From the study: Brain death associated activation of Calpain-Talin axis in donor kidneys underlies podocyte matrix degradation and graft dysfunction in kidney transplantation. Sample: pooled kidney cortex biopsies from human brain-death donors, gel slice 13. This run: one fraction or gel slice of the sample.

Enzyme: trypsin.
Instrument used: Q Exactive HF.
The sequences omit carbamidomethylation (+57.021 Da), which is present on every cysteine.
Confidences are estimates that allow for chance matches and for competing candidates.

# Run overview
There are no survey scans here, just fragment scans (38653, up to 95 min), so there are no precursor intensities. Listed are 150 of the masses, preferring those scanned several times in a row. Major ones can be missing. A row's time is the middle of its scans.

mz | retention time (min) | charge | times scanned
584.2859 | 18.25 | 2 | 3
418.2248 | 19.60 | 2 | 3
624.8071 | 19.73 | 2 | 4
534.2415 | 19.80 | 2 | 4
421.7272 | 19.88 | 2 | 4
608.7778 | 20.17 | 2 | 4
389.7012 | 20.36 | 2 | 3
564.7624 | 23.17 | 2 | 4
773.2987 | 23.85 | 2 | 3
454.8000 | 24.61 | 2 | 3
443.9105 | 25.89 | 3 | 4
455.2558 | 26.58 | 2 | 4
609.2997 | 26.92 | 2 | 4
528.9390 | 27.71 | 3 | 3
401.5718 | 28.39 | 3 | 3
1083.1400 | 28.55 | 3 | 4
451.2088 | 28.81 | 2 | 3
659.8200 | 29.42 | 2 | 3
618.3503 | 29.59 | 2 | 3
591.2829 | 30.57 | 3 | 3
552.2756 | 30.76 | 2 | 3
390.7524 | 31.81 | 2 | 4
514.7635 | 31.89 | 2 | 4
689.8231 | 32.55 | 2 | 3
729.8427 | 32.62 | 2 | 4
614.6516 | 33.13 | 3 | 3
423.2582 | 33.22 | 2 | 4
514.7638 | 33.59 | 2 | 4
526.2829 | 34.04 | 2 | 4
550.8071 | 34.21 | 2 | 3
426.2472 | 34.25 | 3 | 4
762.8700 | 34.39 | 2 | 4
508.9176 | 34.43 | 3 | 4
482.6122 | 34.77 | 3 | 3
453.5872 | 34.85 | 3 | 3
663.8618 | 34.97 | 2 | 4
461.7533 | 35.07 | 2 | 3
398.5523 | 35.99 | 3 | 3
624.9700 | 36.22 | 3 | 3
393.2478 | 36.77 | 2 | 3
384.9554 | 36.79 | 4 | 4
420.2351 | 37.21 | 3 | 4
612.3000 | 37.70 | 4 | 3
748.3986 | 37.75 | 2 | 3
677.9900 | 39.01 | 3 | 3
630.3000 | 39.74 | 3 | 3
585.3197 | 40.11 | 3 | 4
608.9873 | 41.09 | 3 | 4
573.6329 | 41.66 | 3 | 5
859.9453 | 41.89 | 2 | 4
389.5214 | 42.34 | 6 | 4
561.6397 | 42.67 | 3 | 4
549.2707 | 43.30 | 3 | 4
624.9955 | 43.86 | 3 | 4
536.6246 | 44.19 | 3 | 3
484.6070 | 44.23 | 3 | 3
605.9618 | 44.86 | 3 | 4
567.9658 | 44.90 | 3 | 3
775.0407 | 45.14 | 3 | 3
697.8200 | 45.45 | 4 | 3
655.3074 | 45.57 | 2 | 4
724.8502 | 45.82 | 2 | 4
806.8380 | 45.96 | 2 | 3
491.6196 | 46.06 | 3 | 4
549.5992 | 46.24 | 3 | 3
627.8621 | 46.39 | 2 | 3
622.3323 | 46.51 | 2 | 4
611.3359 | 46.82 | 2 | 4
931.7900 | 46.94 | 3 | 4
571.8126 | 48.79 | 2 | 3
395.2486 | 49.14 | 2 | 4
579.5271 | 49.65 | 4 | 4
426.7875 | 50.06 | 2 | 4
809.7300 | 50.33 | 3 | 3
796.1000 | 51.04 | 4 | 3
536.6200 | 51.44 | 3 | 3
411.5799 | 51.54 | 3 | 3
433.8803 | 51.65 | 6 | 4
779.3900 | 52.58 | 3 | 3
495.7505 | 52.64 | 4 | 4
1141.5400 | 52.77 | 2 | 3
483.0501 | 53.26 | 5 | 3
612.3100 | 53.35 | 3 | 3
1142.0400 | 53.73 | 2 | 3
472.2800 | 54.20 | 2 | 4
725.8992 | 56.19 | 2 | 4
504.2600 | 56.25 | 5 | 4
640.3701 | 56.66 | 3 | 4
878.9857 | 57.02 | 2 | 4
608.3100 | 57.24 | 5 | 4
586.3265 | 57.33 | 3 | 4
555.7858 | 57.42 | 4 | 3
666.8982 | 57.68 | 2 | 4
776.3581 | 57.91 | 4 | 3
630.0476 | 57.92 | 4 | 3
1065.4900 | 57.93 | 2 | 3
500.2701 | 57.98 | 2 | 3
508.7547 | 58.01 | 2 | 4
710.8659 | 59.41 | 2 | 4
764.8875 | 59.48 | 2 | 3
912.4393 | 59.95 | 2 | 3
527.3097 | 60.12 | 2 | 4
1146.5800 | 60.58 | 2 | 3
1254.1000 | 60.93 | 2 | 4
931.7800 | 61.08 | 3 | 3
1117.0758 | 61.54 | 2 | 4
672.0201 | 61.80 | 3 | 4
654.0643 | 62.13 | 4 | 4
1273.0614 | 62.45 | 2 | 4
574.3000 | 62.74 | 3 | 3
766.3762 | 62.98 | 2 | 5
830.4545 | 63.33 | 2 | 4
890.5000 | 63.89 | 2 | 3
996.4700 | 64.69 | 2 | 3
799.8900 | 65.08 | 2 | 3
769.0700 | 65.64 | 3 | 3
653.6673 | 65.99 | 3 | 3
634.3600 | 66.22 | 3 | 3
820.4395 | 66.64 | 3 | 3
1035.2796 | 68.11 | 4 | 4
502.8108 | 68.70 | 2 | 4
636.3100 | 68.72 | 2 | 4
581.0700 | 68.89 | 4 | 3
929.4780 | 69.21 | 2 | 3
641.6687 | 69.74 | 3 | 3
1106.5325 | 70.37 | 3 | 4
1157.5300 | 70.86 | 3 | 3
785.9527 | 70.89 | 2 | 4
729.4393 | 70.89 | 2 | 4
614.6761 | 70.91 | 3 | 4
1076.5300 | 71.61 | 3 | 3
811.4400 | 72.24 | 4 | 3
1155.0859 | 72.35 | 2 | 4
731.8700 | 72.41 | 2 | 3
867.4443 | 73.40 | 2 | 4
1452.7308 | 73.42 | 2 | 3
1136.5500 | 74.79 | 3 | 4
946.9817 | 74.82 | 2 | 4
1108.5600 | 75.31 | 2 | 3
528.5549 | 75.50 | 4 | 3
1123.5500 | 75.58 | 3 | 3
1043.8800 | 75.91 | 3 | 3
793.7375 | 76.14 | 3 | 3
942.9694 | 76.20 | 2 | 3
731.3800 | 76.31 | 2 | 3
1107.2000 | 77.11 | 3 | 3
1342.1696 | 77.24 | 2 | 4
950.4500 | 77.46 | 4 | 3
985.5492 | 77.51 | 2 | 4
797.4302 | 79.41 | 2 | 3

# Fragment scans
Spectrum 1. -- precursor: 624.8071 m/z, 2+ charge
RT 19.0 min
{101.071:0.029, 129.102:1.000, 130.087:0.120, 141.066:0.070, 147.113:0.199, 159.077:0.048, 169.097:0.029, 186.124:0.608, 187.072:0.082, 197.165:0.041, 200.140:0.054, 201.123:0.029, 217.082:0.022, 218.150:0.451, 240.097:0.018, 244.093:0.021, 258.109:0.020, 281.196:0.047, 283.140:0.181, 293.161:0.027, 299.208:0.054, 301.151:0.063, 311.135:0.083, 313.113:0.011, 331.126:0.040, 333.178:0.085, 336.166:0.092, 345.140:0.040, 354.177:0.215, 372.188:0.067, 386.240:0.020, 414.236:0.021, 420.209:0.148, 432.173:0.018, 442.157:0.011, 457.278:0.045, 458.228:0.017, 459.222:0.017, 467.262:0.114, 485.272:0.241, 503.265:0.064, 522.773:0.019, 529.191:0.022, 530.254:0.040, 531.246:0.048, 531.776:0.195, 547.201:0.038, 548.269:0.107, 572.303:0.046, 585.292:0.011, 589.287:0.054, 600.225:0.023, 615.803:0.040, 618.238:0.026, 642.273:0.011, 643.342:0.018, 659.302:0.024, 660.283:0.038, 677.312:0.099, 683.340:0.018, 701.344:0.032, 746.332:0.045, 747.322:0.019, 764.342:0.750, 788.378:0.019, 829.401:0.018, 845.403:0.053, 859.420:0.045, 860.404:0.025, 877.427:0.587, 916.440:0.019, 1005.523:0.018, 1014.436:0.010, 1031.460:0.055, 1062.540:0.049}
Possible peptides:
1) ADGKISEQSDAK	near certain, 99%
From: ATP synthase F(1) complex subunit alpha, mitochondrial (ATP5F1A, P25705)
Peak assignments: 101.071 imm Q | 129.102 y1-H2O | 130.087 y1-NH3 | 147.113 y1 | 159.077 a2 | 186.124 int(GK) | 187.072 b2 | 200.140 y2-H2O | 201.123 y2-NH3 | 217.082 int(SE) | 218.150 y2 | 240.097 int(EQ-H2O) | 244.093 b3 | 258.109 int(EQ) | 299.208 int(GKI) | 301.151 int(DGK) | 313.113 int(QSD-H2O) | 331.126 int(QSD) | 333.178 y3 | 345.140 int(SEQ) | 354.177 b4-H2O | 372.188 b4 | 386.240 int(GKIS) | 414.236 int(DGKI) | 420.209 y4 | 432.173 int(SEQS) | 457.278 a5 | 458.228 int(ISEQ) | 467.262 b5-H2O | 485.272 b5 | 503.265 y9^2 | 522.773 y10-H2O^2 | 530.254 y5-H2O | 531.246 y5-NH3 | 531.776 y10^2 | 548.269 y5 | 572.303 b6 | 589.287 y11^2 | 615.803 p-H2O^2 | 659.302 y6-H2O | 660.283 y6-NH3 | 677.312 y6 | 683.340 b7-H2O | 701.344 b7 | 746.332 y7-H2O | 747.322 y7-NH3 | 764.342 y7 | 829.401 b8 | 859.420 y8-H2O | 860.404 y8-NH3 | 877.427 y8 | 916.440 b9 | 1005.523 y9 | 1014.436 b10-NH3 | 1031.460 b10 | 1062.540 y10

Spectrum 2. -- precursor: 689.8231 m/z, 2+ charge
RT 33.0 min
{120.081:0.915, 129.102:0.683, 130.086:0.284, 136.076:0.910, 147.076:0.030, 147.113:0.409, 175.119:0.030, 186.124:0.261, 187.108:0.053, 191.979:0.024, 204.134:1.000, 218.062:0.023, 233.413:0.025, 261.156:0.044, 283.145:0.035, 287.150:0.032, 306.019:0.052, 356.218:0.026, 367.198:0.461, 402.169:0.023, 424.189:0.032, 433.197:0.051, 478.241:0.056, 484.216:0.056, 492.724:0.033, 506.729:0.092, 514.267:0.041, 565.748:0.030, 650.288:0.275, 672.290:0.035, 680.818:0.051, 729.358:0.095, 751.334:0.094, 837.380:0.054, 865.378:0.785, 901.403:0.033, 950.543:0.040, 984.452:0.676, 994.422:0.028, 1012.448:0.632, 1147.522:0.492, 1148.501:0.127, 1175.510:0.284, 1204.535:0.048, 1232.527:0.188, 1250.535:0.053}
Possible peptides:
1) SSFRGDTNFYGK	near certain, 99%
From: Methylmalonate-semialdehyde/malonate-semialdehyde dehydrogenase [acylating], mitochondrial (ALDH6A1, Q02252)
Peak assignments: 120.081 imm F | 129.102 y1-H2O | 130.086 y1-NH3 | 136.076 imm Y | 147.076 a2 | 147.113 y1 | 186.124 y2-H2O | 187.108 y2-NH3 | 204.134 y2 | 367.198 y3 | 424.189 b8-H2O^2 | 433.197 b8^2 | 478.241 b4 | 506.729 b9^2 | 514.267 y4 | 650.288 b6 | 680.818 p-H2O^2 | 729.358 y6 | 751.334 b7 | 837.380 a8 | 865.378 b8 | 901.403 y8 | 984.452 a9 | 1012.448 b9 | 1147.522 a10 | 1175.510 b10 | 1204.535 a11 | 1232.527 b11

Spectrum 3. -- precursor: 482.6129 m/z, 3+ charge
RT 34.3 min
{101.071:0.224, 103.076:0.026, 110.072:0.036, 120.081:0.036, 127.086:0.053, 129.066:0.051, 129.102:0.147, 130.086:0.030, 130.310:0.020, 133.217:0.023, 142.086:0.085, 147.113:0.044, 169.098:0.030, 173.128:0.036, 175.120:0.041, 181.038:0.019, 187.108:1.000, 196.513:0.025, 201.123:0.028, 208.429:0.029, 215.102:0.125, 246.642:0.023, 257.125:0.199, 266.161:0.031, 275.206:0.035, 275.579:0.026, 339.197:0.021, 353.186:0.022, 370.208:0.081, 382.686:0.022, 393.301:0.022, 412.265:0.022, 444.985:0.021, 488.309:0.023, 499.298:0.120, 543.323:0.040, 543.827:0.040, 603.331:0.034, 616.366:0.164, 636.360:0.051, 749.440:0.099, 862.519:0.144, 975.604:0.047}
Possible peptides:
1) DVGAQILLHSHKK	near certain, 99%
From: Cytosolic non-specific dipeptidase (CNDP2, Q96KP4)
Peak assignments: 101.071 imm Q | 110.072 imm H | 129.066 int(GA) | 129.102 y1-H2O | 130.086 y1-NH3 | 147.113 y1 | 187.108 a2 | 215.102 b2 | 257.125 int(GAQ) | 266.161 int(HK) | 275.206 y2 | 370.208 int(GAQI) | 412.265 y3 | 488.309 y8^2 | 499.298 y4 | 543.323 y9-H2O^2 | 543.827 y9-NH3^2 | 616.366 y11^2 | 636.360 y5 | 749.440 y6 | 862.519 y7 | 975.604 y8

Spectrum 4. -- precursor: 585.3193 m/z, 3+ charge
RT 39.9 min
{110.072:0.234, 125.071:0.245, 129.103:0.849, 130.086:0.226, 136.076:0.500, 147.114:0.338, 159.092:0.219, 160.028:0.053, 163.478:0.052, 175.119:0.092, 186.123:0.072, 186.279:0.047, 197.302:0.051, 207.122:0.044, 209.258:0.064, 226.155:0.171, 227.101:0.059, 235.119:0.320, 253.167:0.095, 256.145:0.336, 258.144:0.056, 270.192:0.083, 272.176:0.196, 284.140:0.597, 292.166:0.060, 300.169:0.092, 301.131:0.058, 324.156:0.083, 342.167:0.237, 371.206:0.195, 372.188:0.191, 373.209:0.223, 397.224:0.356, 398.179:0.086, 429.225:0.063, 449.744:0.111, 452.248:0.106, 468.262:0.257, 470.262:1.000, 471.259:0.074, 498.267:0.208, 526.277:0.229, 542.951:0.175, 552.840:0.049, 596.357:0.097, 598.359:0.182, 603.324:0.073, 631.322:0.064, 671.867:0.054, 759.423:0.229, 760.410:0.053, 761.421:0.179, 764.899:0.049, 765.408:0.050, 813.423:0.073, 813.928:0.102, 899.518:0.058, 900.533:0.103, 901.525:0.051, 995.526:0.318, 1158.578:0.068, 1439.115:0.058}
Possible peptides:
1) KPWLAYPHYKPPEK	near certain, 99%
From: Prenylcysteine oxidase 1 (PCYOX1, Q9UHG3)
Peak assignments: 110.072 imm H | 129.103 y1-H2O | 130.086 y1-NH3 | 136.076 imm Y | 147.114 y1 | 159.092 imm W | 226.155 b2 | 235.119 int(PH) | 256.145 int(PW-CO) | 258.144 y2-H2O | 272.176 int(WL-CO) | 284.140 int(PW) | 292.166 int(YK) | 300.169 int(WL) | 301.131 int(HY) | 324.156 int(PPE) | 371.206 b6-H2O^2 | 373.209 y3 | 397.224 int(PWL) | 429.225 int(HYK) | 449.744 y7^2 | 452.248 y4-H2O | 468.262 int(PWLA) | 470.262 y4 | 498.267 y8^2 | 526.277 int(PHYK) | 596.357 b5 | 598.359 y5 | 631.322 int(PWLAY) | 671.867 y11^2 | 759.423 b6 | 761.421 y6 | 764.899 y12^2 | 813.423 y13^2 | 813.928 y13^2 isotope | 995.526 y8 | 1158.578 y9

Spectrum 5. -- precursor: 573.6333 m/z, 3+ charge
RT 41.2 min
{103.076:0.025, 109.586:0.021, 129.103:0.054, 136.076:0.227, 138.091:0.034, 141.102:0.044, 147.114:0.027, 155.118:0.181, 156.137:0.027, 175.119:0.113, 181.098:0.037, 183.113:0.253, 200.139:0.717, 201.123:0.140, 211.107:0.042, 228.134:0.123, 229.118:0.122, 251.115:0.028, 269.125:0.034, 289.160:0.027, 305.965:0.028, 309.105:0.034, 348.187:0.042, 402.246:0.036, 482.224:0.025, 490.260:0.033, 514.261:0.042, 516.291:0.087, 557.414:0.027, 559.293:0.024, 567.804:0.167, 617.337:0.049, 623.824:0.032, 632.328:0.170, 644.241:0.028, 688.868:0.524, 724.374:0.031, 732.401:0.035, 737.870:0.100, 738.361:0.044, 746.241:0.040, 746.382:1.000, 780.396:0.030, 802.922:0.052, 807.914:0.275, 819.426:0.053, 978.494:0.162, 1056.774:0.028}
Possible peptides:
1) NLDIERPTYTNLNR	near certain, 99%
From: Tubulin alpha-1B chain (TUBA1B, P68363) (or a close relative)
Peak assignments: 136.076 imm Y | 175.119 y1 | 200.139 a2 | 201.123 int(LD-CO) | 211.107 b2-NH3 | 228.134 b2 | 229.118 int(LD) | 289.160 y2 | 402.246 y3 | 514.261 int(DIER) | 516.291 y4 | 559.293 y9-NH3^2 | 567.804 y9^2 | 617.337 y5 | 632.328 y10^2 | 688.868 y11^2 | 737.870 y12-NH3^2 | 746.382 y12^2 | 780.396 y6 | 802.922 y13^2 | 978.494 y8

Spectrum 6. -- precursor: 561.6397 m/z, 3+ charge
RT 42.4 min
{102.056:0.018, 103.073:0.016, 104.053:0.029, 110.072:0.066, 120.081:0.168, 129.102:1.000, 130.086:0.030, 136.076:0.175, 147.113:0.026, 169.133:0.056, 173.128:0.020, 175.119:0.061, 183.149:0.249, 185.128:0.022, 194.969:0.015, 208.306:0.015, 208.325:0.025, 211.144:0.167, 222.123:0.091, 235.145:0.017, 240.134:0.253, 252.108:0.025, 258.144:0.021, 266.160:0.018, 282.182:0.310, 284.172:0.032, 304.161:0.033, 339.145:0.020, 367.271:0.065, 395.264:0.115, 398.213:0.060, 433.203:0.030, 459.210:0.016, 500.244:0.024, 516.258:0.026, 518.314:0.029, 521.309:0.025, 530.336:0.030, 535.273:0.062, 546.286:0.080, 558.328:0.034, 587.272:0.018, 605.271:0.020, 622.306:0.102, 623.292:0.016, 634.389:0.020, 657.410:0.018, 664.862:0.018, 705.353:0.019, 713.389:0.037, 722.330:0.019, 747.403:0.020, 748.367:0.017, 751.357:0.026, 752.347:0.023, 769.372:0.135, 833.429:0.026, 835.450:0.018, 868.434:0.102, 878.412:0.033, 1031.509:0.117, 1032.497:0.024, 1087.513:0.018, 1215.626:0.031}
Possible peptides:
1) EKPLALYVFSHNHK	near certain, 99%
From: Aldehyde dehydrogenase family 3 member A2 (ALDH3A2, P51648)
Peak assignments: 102.056 a1 | 110.072 imm H | 120.081 imm F | 129.102 y1-H2O | 130.086 y1-NH3 | 136.076 imm Y | 147.113 y1 | 240.134 b2-H2O | 258.144 b2 | 266.160 y2-H2O | 282.182 int(PLA) | 284.172 y2 | 395.264 int(PLAL) | 398.213 y3 | 516.258 y8^2 | 521.309 b5-H2O | 535.273 y4 | 558.328 int(PLALY) | 605.271 y5-NH3 | 622.306 y5 | 634.389 b6-H2O | 664.862 y11^2 | 713.389 y12^2 | 751.357 y6-H2O | 752.347 y6-NH3 | 769.372 y6 | 868.434 y7 | 1031.509 y8 | 1215.626 y10

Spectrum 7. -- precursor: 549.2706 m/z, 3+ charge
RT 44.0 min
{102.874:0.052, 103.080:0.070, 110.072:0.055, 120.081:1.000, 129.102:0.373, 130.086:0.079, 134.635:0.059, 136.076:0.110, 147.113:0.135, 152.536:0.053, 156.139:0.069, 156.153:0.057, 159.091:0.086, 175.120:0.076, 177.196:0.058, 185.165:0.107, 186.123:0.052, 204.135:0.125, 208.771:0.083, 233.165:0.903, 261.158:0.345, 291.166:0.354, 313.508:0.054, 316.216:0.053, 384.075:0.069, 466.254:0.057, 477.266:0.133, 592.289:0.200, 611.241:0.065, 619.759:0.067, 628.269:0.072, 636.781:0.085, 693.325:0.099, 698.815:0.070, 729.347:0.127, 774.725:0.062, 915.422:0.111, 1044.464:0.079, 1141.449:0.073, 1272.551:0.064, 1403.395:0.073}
Possible peptides:
1) IFINNEWHDSVSGK	near certain, 99%
From: Aldehyde dehydrogenase 1A1 (ALDH1A1, P00352)
Peak assignments: 110.072 imm H | 120.081 imm F | 129.102 y1-H2O | 130.086 y1-NH3 | 147.113 y1 | 159.091 imm W | 186.123 y2-H2O | 204.135 y2 | 233.165 a2 | 261.158 b2 | 291.166 y3 | 477.266 y5 | 592.289 y6 | 628.269 y11-NH3^2 | 636.781 y11^2 | 693.325 y12^2 | 729.347 y7 | 915.422 y8 | 1044.464 y9 | 1272.551 y11

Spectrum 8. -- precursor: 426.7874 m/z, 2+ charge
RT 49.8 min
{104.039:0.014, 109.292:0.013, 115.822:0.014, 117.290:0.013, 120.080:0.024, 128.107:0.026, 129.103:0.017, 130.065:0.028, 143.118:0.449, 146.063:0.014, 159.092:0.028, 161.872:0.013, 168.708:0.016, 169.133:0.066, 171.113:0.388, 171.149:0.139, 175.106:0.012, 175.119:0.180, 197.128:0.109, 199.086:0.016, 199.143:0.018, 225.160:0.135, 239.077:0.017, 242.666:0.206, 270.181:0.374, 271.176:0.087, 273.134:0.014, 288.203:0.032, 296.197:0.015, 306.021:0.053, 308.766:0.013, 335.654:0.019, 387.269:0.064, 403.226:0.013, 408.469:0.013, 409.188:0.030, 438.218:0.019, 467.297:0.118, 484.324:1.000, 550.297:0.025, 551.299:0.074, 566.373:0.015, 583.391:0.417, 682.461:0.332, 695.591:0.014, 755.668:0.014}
Possible peptides:
1) GLVVPVIR	near certain, 99%
From: Dihydrolipoyllysine-residue succinyltransferase component of 2-oxoglutarate dehydrogenase complex, mitochondrial (DLST, P36957)
Peak assignments: 143.118 a2 | 169.133 int(VP-CO) | 171.113 b2 | 171.149 int(VV-CO) | 175.119 y1 | 197.128 int(VP) | 199.143 int(VV) | 242.666 y4^2 | 270.181 b3 | 271.176 y2-NH3 | 288.203 y2 | 296.197 int(VVP) | 387.269 y3 | 467.297 y4-NH3 | 484.324 y4 | 583.391 y5 | 682.461 y6

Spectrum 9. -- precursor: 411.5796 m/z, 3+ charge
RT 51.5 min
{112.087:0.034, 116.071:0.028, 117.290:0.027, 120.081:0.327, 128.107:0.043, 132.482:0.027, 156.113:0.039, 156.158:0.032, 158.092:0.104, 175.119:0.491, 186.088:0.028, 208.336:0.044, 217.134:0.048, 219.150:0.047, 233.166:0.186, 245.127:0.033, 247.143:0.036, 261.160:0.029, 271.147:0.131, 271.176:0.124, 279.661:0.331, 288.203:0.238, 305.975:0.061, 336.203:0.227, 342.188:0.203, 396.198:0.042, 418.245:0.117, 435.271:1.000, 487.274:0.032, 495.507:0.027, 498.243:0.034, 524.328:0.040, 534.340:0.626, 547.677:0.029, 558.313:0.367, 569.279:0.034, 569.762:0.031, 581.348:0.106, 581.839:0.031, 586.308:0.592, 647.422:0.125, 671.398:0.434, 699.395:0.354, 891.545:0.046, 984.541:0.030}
Possible peptides:
1) ANRPFLVFIR	near certain, 99%
From: Antithrombin-III (SERPINC1, P01008)
Peak assignments: 112.087 imm R-NH3 | 120.081 imm F | 158.092 a2 | 175.119 y1 | 186.088 b2 | 217.134 int(PF-CO) | 219.150 int(VF-CO) | 233.166 int(FL-CO) | 245.127 int(PF) | 247.143 int(VF) | 261.160 int(FL) | 271.176 y2-NH3 | 288.203 y2 | 342.188 b3 | 418.245 y3-NH3 | 435.271 y3 | 524.328 y8^2 | 534.340 y4 | 558.313 a5 | 569.279 b5-NH3 | 581.348 y9^2 | 586.308 b5 | 647.422 y5 | 671.398 a6 | 699.395 b6 | 891.545 y7

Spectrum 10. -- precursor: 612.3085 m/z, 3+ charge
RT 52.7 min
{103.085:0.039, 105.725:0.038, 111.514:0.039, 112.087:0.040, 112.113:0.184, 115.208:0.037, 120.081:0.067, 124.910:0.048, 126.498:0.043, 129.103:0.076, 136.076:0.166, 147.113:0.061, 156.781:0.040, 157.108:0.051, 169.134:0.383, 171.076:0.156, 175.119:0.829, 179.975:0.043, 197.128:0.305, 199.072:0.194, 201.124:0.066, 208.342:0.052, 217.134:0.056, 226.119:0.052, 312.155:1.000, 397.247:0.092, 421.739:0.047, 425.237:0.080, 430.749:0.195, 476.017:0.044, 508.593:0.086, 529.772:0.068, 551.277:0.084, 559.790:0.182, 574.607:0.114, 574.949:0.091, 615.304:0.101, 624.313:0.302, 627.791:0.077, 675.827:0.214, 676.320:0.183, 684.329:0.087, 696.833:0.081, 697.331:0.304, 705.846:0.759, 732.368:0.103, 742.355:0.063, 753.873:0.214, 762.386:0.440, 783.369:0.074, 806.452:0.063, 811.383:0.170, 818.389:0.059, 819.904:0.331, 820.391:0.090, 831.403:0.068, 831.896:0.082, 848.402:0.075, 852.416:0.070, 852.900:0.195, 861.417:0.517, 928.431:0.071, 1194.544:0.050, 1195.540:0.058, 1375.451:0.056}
Possible peptides:
1) (+26)-LGDLYEEEMRELRR	likely, 70%
From: Vimentin (VIM, P08670), if the peptide is right
Peak assignments: 112.087 imm R-NH3 | 112.113 a1 | 136.076 imm Y | 157.108 y1-H2O | 169.134 a2 | 175.119 y1 | 197.128 b2 | 312.155 b3 | 397.247 a4 | 421.739 y6-H2O^2 | 425.237 b4 | 430.749 y6^2 | 508.593 y11^3 | 551.277 y8-NH3^2 | 559.790 y8^2 | 615.304 y9-H2O^2 | 624.313 y9^2 | 696.833 y10-H2O^2 | 697.331 y10-NH3^2 | 705.846 y10^2 | 753.873 y11-NH3^2 | 762.386 y11^2 | 811.383 y12-NH3^2 | 819.904 y12^2 | 848.402 y13^2

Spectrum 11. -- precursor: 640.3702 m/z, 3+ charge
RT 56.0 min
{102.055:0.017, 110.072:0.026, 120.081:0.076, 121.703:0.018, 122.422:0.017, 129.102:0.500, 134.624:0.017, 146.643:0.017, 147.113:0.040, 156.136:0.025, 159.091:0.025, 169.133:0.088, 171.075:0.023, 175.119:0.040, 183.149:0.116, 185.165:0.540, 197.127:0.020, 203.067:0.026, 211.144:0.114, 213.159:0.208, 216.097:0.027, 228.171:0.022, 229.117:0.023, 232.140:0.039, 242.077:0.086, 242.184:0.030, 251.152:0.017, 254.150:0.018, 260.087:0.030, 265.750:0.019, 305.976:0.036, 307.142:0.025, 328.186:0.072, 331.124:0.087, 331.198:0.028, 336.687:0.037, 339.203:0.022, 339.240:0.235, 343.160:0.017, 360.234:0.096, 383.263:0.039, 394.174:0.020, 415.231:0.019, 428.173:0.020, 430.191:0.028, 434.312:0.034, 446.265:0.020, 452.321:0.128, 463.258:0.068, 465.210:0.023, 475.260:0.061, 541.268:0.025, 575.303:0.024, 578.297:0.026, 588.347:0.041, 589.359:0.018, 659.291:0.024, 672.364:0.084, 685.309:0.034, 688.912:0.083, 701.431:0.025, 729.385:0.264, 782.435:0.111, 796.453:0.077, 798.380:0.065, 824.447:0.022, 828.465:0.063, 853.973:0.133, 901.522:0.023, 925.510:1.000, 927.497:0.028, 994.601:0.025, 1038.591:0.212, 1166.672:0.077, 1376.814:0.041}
Possible peptides:
1) VLDSGAPIKIPVGPETLGR	near certain, 99%
From: ATP synthase F(1) complex subunit beta, mitochondrial (ATP5F1B, P06576)
Peak assignments: 102.055 imm E | 169.133 int(PV-CO) | 175.119 y1 | 183.149 int(PI-CO) | 185.165 a2 | 197.127 int(PV) | 203.067 int(DS) | 211.144 int(PI) | 213.159 b2 | 216.097 int(SGA) | 229.117 int(LD) | 232.140 y2 | 242.077 int(DSG-H2O) | 242.184 int(IK) | 254.150 int(PVG) | 260.087 int(DSG) | 328.186 b3 | 331.124 int(DSGA) | 336.687 y6^2 | 339.203 int(GAPI) | 339.240 int(PIK) | 446.265 y4 | 452.321 int(PIKI) | 463.258 y9^2 | 672.364 y6 | 688.912 y13^2 | 729.385 y7 | 796.453 y16^2 | 828.465 y8 | 853.973 y17^2 | 901.522 y18-H2O^2 | 925.510 y9 | 994.601 b10 | 1038.591 y10 | 1166.672 y11 | 1376.814 y13

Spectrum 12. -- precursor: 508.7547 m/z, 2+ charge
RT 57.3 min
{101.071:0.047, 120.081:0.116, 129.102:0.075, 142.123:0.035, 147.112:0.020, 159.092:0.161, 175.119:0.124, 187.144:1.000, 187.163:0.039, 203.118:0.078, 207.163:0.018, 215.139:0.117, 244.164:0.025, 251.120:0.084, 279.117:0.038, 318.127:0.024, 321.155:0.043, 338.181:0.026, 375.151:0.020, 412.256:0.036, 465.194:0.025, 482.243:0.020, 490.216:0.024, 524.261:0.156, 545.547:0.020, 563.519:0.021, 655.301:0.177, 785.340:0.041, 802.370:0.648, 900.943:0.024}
Possible peptides:
1) TIFMWYR	near certain, 99%
From: 4-aminobutyrate aminotransferase, mitochondrial (ABAT, P80404)
Peak assignments: 120.081 imm F | 159.092 imm W | 175.119 y1 | 187.144 a2 | 215.139 b2 | 251.120 int(FM-CO) | 279.117 int(FM) | 318.127 int(MW) | 321.155 y2-NH3 | 338.181 y2 | 465.194 int(FMW) | 524.261 y3 | 655.301 y4 | 785.340 y5-NH3 | 802.370 y5

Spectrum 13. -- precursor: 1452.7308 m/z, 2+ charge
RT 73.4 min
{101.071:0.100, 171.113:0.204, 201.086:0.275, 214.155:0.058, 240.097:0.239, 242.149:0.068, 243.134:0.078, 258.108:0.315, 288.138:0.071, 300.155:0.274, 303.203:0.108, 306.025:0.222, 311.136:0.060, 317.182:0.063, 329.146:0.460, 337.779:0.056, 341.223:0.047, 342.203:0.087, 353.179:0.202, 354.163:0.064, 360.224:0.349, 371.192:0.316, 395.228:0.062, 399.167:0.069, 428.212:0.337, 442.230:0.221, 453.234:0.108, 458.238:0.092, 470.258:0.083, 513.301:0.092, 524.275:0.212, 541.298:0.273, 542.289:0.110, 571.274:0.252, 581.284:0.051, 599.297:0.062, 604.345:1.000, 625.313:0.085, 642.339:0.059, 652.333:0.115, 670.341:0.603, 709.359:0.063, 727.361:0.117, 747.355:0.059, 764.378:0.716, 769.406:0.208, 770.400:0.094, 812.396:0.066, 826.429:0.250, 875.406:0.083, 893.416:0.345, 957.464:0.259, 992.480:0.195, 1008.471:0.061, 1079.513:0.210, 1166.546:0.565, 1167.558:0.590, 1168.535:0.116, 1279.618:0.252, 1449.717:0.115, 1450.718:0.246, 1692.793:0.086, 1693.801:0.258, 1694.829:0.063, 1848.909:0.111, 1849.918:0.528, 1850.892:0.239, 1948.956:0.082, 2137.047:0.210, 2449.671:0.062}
Possible peptides:
1) VAEQLEVGMVGVNEGLISSVECPFGGVK	near certain, 99%
From: Succinate-semialdehyde dehydrogenase, mitochondrial (ALDH5A1, P51649)
Peak assignments: 101.071 imm Q | 171.113 b2 | 201.086 int(AE) | 214.155 int(QL-CO) | 240.097 int(EQ-H2O) | 242.149 int(QL) | 243.134 int(LE) | 258.108 int(EQ) | 288.138 int(VGM) | 300.155 b3 | 303.203 y3 | 311.136 int(AEQ-H2O) | 329.146 int(AEQ) | 342.203 int(LEV) | 353.179 int(EQL-H2O) | 360.224 y4 | 371.192 int(EQL) | 428.212 b4 | 442.230 int(AEQL) | 458.238 int(PFGGV) | 470.258 int(QLEV) | 513.301 a5 | 524.275 b5-NH3 | 541.298 b5 | 604.345 y6 | 642.339 a6 | 652.333 b6-H2O | 670.341 b6 | 747.355 y7-NH3 | 764.378 y7 | 769.406 b7 | 826.429 b8 | 875.406 y8-H2O | 893.416 y8 | 957.464 b9 | 992.480 y9 | 1079.513 y10 | 1166.546 y11 | 1167.558 y11 isotope | 1279.618 y12 | 1449.717 y14 | 1692.793 y16 | 1848.909 y18

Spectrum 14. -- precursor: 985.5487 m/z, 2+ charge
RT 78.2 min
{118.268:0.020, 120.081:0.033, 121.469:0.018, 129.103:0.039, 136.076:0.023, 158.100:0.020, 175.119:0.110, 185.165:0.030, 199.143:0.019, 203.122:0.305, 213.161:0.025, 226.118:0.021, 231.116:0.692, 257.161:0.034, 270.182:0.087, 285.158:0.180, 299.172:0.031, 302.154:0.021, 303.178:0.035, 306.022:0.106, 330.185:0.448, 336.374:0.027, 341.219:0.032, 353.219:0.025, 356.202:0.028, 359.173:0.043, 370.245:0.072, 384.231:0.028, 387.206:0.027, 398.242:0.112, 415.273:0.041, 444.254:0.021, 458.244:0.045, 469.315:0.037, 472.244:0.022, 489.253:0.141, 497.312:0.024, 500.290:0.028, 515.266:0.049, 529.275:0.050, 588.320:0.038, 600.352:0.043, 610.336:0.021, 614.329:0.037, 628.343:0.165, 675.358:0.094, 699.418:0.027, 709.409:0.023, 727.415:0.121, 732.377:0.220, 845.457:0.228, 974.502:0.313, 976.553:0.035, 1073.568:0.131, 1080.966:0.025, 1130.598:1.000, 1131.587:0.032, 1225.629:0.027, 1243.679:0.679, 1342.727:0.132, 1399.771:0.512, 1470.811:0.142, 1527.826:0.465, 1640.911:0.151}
Possible peptides:
1) MVVIGAGVIGVELGSVWQR	near certain, 99%
From: Dihydrolipoyl dehydrogenase, mitochondrial (DLD, P09622)
Peak assignments: 175.119 y1 | 185.165 int(VI-CO) | 199.143 int(VV) | 203.122 a2 | 213.161 int(VI) | 231.116 b2 | 270.182 int(VIG) | 285.158 int(GAGV) | 299.172 int(IGAG) | 303.178 y2 | 330.185 b3 | 341.219 int(VIGA) | 489.253 y3 | 500.290 b5 | 588.320 y4 | 600.352 a7 | 610.336 b7-H2O | 628.343 b7 | 675.358 y5 | 699.418 a8 | 709.409 b8-H2O | 727.415 b8 | 732.377 y6 | 845.457 y7 | 974.502 y8 | 976.553 p-H2O^2 | 1073.568 y9 | 1130.598 y10 | 1243.679 y11 | 1342.727 y12 | 1399.771 y13 | 1470.811 y14 | 1527.826 y15 | 1640.911 y16

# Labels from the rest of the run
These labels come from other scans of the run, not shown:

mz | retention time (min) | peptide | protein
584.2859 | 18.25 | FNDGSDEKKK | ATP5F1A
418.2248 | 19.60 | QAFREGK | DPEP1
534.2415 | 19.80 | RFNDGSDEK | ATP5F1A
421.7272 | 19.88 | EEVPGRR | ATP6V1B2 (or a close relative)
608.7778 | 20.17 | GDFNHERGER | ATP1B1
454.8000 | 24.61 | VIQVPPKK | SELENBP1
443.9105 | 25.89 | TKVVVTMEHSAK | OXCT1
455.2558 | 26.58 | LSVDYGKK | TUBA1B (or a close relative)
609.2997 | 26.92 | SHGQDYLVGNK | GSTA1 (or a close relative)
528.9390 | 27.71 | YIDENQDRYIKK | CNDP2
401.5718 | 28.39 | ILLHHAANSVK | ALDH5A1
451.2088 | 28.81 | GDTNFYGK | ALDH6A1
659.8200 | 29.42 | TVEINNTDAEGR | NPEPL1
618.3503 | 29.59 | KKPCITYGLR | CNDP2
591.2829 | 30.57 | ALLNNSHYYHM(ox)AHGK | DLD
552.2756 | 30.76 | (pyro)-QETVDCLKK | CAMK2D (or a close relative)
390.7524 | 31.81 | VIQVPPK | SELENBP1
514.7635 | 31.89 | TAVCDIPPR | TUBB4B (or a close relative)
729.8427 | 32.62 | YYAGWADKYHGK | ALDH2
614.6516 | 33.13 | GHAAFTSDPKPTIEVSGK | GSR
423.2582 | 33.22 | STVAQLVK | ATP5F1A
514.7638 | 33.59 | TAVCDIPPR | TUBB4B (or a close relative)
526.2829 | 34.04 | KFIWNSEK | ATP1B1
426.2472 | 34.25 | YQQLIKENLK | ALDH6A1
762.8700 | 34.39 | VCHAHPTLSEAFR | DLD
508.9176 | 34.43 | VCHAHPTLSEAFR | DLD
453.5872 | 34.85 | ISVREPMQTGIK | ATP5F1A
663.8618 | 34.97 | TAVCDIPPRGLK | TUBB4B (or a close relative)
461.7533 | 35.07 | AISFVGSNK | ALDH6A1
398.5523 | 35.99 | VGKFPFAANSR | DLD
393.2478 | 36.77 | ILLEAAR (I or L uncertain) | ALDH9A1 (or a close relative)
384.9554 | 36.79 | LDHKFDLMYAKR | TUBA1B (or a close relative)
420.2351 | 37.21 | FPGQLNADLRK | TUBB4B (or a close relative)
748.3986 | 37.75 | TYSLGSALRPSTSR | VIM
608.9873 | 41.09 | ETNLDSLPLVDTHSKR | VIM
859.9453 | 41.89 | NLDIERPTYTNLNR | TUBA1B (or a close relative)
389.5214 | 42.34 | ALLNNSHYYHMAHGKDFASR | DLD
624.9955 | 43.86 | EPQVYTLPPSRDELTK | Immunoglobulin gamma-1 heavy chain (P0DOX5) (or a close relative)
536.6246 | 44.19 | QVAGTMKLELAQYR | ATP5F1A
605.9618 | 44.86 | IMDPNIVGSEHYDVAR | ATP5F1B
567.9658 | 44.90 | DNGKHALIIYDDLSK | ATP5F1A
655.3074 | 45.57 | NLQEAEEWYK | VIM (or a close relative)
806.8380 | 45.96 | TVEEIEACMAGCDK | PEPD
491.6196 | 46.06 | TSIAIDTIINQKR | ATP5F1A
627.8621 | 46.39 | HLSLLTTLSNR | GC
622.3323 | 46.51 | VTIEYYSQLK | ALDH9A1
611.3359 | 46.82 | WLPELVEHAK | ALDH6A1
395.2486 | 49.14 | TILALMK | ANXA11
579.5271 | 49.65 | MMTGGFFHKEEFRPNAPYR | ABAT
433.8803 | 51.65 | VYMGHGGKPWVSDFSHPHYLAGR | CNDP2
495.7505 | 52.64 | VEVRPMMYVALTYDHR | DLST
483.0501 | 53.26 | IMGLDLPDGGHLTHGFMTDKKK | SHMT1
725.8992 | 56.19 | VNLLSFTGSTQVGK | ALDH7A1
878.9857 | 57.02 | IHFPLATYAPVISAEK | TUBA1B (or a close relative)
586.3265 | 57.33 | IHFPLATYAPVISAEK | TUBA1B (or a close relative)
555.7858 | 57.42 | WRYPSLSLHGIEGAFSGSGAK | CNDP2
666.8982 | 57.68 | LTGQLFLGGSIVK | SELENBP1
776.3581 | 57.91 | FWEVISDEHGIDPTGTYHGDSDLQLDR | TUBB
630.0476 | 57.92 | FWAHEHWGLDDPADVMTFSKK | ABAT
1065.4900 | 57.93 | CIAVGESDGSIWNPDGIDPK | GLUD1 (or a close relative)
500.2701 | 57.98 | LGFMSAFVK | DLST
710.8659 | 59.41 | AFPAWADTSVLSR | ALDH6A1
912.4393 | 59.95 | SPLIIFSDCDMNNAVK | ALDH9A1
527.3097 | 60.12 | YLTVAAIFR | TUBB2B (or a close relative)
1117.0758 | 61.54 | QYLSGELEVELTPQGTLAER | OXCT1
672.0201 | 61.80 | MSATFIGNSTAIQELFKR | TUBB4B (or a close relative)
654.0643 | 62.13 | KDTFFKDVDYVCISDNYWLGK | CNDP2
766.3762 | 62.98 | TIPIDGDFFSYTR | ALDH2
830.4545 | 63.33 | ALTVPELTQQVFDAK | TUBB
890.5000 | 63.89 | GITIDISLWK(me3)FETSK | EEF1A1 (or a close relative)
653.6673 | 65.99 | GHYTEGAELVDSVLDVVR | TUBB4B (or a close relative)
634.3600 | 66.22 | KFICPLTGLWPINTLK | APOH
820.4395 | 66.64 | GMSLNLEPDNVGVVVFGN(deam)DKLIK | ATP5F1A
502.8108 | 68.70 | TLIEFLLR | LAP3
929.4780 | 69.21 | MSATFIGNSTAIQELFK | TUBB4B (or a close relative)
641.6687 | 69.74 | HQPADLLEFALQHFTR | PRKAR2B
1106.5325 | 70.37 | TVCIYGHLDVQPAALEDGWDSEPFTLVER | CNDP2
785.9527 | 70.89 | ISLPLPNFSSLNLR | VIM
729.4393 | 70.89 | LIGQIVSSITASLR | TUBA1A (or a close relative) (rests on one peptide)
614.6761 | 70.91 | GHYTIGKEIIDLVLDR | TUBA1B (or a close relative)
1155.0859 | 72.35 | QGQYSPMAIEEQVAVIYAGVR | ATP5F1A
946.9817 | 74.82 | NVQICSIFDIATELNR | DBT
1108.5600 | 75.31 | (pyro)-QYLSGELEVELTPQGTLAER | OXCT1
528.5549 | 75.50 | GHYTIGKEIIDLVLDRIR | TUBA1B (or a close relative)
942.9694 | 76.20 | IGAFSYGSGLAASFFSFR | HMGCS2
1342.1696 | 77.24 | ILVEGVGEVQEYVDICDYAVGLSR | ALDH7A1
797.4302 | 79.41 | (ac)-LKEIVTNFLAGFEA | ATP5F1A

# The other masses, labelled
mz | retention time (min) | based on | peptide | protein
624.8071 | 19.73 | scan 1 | ADGKISEQSDAK | ATP5F1A
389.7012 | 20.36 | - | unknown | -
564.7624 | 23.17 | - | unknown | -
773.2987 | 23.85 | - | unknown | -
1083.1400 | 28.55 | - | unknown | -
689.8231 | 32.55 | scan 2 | SSFRGDTNFYGK | ALDH6A1
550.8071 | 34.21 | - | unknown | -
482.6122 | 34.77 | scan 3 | DVGAQILLHSHKK | CNDP2
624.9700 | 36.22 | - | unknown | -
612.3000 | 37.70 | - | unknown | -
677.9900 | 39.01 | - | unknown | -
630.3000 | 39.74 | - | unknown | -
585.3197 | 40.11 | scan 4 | KPWLAYPHYKPPEK | PCYOX1
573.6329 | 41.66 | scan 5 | NLDIERPTYTNLNR | TUBA1B (or a close relative)
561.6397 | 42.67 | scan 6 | EKPLALYVFSHNHK | ALDH3A2
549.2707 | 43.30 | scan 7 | IFINNEWHDSVSGK | ALDH1A1
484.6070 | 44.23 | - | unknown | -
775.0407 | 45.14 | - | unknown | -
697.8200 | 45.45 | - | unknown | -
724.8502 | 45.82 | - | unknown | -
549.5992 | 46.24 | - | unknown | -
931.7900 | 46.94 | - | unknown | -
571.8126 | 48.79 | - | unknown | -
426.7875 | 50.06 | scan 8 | GLVVPVIR | DLST
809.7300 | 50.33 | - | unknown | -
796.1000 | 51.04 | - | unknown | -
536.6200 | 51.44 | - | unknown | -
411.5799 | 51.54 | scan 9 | ANRPFLVFIR | SERPINC1
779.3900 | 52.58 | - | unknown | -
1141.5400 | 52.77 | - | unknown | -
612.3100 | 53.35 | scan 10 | (+26)-LGDLYEEEMRELRR (uncertain) | VIM, if the peptide is right
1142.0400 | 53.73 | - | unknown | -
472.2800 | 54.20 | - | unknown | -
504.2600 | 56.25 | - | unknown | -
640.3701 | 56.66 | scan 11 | VLDSGAPIKIPVGPETLGR | ATP5F1B
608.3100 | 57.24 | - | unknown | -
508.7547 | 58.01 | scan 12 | TIFMWYR | ABAT
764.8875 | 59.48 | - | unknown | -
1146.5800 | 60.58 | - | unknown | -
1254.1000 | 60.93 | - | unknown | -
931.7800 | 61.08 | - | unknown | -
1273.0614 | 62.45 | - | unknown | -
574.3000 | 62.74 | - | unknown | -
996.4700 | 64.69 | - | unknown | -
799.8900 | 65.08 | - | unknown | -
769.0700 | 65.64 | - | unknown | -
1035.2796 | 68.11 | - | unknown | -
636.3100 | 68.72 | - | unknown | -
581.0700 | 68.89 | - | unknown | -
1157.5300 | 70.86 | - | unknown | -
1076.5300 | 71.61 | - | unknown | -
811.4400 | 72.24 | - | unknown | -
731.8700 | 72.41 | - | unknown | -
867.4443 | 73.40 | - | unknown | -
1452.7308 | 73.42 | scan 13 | VAEQLEVGMVGVNEGLISSVECPFGGVK | ALDH5A1
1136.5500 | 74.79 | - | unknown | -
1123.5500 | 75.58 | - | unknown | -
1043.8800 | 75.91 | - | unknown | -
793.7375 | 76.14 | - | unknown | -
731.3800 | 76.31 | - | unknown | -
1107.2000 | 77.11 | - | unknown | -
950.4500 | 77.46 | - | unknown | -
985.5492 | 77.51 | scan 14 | MVVIGAGVIGVELGSVWQR | DLD

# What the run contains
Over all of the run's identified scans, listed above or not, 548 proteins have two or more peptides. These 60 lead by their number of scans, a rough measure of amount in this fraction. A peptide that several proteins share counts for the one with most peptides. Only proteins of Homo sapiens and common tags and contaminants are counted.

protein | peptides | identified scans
ATP synthase F(1) complex subunit alpha, mitochondrial (ATP5F1A, P25705) | 68 | 423
ATP synthase F(1) complex subunit beta, mitochondrial (ATP5F1B, P06576) | 41 | 328
Tubulin beta-4B chain (TUBB4B, P68371) | 45 | 252
Vimentin (VIM, P08670) | 74 | 225
Methylmalonate-semialdehyde/malonate-semialdehyde dehydrogenase [acylating], mitochondrial (ALDH6A1, Q02252) | 52 | 211
Keratin, type II cytoskeletal 8 (KRT8, P05787) | 55 | 175
Cytosolic non-specific dipeptidase (CNDP2, Q96KP4) | 46 | 172
Tubulin alpha-1B chain (TUBA1B, P68363) (or a close relative) | 38 | 161
Dihydrolipoyl dehydrogenase, mitochondrial (DLD, P09622) | 35 | 131
Glutamate dehydrogenase 1, mitochondrial (GLUD1, P00367) | 47 | 118
Aldehyde dehydrogenase, mitochondrial (ALDH2, P05091) | 39 | 112
4-aminobutyrate aminotransferase, mitochondrial (ABAT, P80404) | 46 | 110
Alpha-aminoadipic semialdehyde dehydrogenase (ALDH7A1, P49419) | 48 | 109
Aldehyde dehydrogenase 1A1 (ALDH1A1, P00352) | 44 | 105
Serine hydroxymethyltransferase, cytosolic (SHMT1, P34896) | 34 | 89
Calreticulin (CALR, P27797) | 35 | 88
Cytosol aminopeptidase (LAP3, P28838) | 33 | 79
V-type proton ATPase subunit B, brain isoform (ATP6V1B2, P21281) | 39 | 77
Methanethiol oxidase (SELENBP1, Q13228) | 35 | 77
Aromatic-L-amino-acid decarboxylase (DDC, P20711) | 31 | 76
Succinyl-CoA:3-ketoacid coenzyme A transferase 1, mitochondrial (OXCT1, P55809) | 30 | 72
Alpha-enolase (ENO1, P06733) | 27 | 72
Adenylyl cyclase-associated protein 1 (CAP1, Q01518) | 43 | 66
Immunoglobulin gamma-1 heavy chain (P0DOX5) | 25 | 64
Xaa-Pro dipeptidase (PEPD, P12955) | 34 | 60
Sodium/potassium-transporting ATPase subunit beta-1 (ATP1B1, P05026) | 28 | 59
4-trimethylaminobutyraldehyde dehydrogenase (ALDH9A1, P49189) | 29 | 57
UDP-glucuronosyltransferase 1A9 (UGT1A9, O60656) | 25 | 54
Elongation factor 1-alpha 1 (EEF1A1, P68104) (or a close relative) | 21 | 53
Antithrombin-III (SERPINC1, P01008) | 31 | 52
Fibrinogen beta chain (FGB, P02675) | 30 | 50
Dihydrolipoyllysine-residue succinyltransferase component of 2-oxoglutarate dehydrogenase complex, mitochondrial (DLST, P36957) | 22 | 49
Aldehyde dehydrogenase X, mitochondrial (ALDH1B1, P30837) | 28 | 48
Dipeptidase 1 (DPEP1, P16444) | 20 | 45
UTP--glucose-1-phosphate uridylyltransferase (UGP2, Q16851) | 32 | 44
Nicotinate phosphoribosyltransferase (NAPRT, Q6XQN6) | 28 | 44
Lipoamide acyltransferase component of branched-chain alpha-keto acid dehydrogenase complex, mitochondrial (DBT, P11182) | 26 | 43
Flavin-containing monooxygenase 1 (FMO1, Q01740) | 27 | 42
Glutathione synthetase (GSS, P48637) | 27 | 42
V-type proton ATPase subunit H (ATP6V1H, Q9UI12) | 25 | 41
D-3-phosphoglycerate dehydrogenase (PHGDH, O43175) | 29 | 40
Vitamin D-binding protein (GC, P02774) | 26 | 40
Succinate-semialdehyde dehydrogenase, mitochondrial (ALDH5A1, P51649) | 26 | 40
Keratin, type II cytoskeletal 7 (KRT7, P08729) | 27 | 39
Alpha-1-antitrypsin (SERPINA1, P01009) | 22 | 39
Aspartate--tRNA ligase, cytoplasmic (DARS1, P14868) | 26 | 38
Alanine aminotransferase 1 (GPT, P24298) | 24 | 38
Glutathione reductase, mitochondrial (GSR, P00390) | 24 | 37
Annexin A11 (ANXA11, P50995) | 25 | 36
Prenylcysteine oxidase 1 (PCYOX1, Q9UHG3) | 25 | 35
Serine hydroxymethyltransferase, mitochondrial (SHMT2, P34897) | 23 | 35
Rab GDP dissociation inhibitor beta (GDI2, P50395) | 27 | 34
Tubulointerstitial nephritis antigen-like (TINAGL1, Q9GZM7) | 21 | 34
UDP-glucuronosyltransferase 2B7 (UGT2B7, P16662) | 17 | 34
Heterogeneous nuclear ribonucleoprotein K (HNRNPK, P61978) | 25 | 33
Glycerol kinase (GK, P32189) | 24 | 33
RuvB-like 2 (RUVBL2, Q9Y230) | 28 | 31
Aldehyde dehydrogenase family 3 member A2 (ALDH3A2, P51648) | 25 | 31
Argininosuccinate lyase (ASL, P04424) | 24 | 31
Tryptophan--tRNA ligase, cytoplasmic (WARS1, P23381) | 24 | 31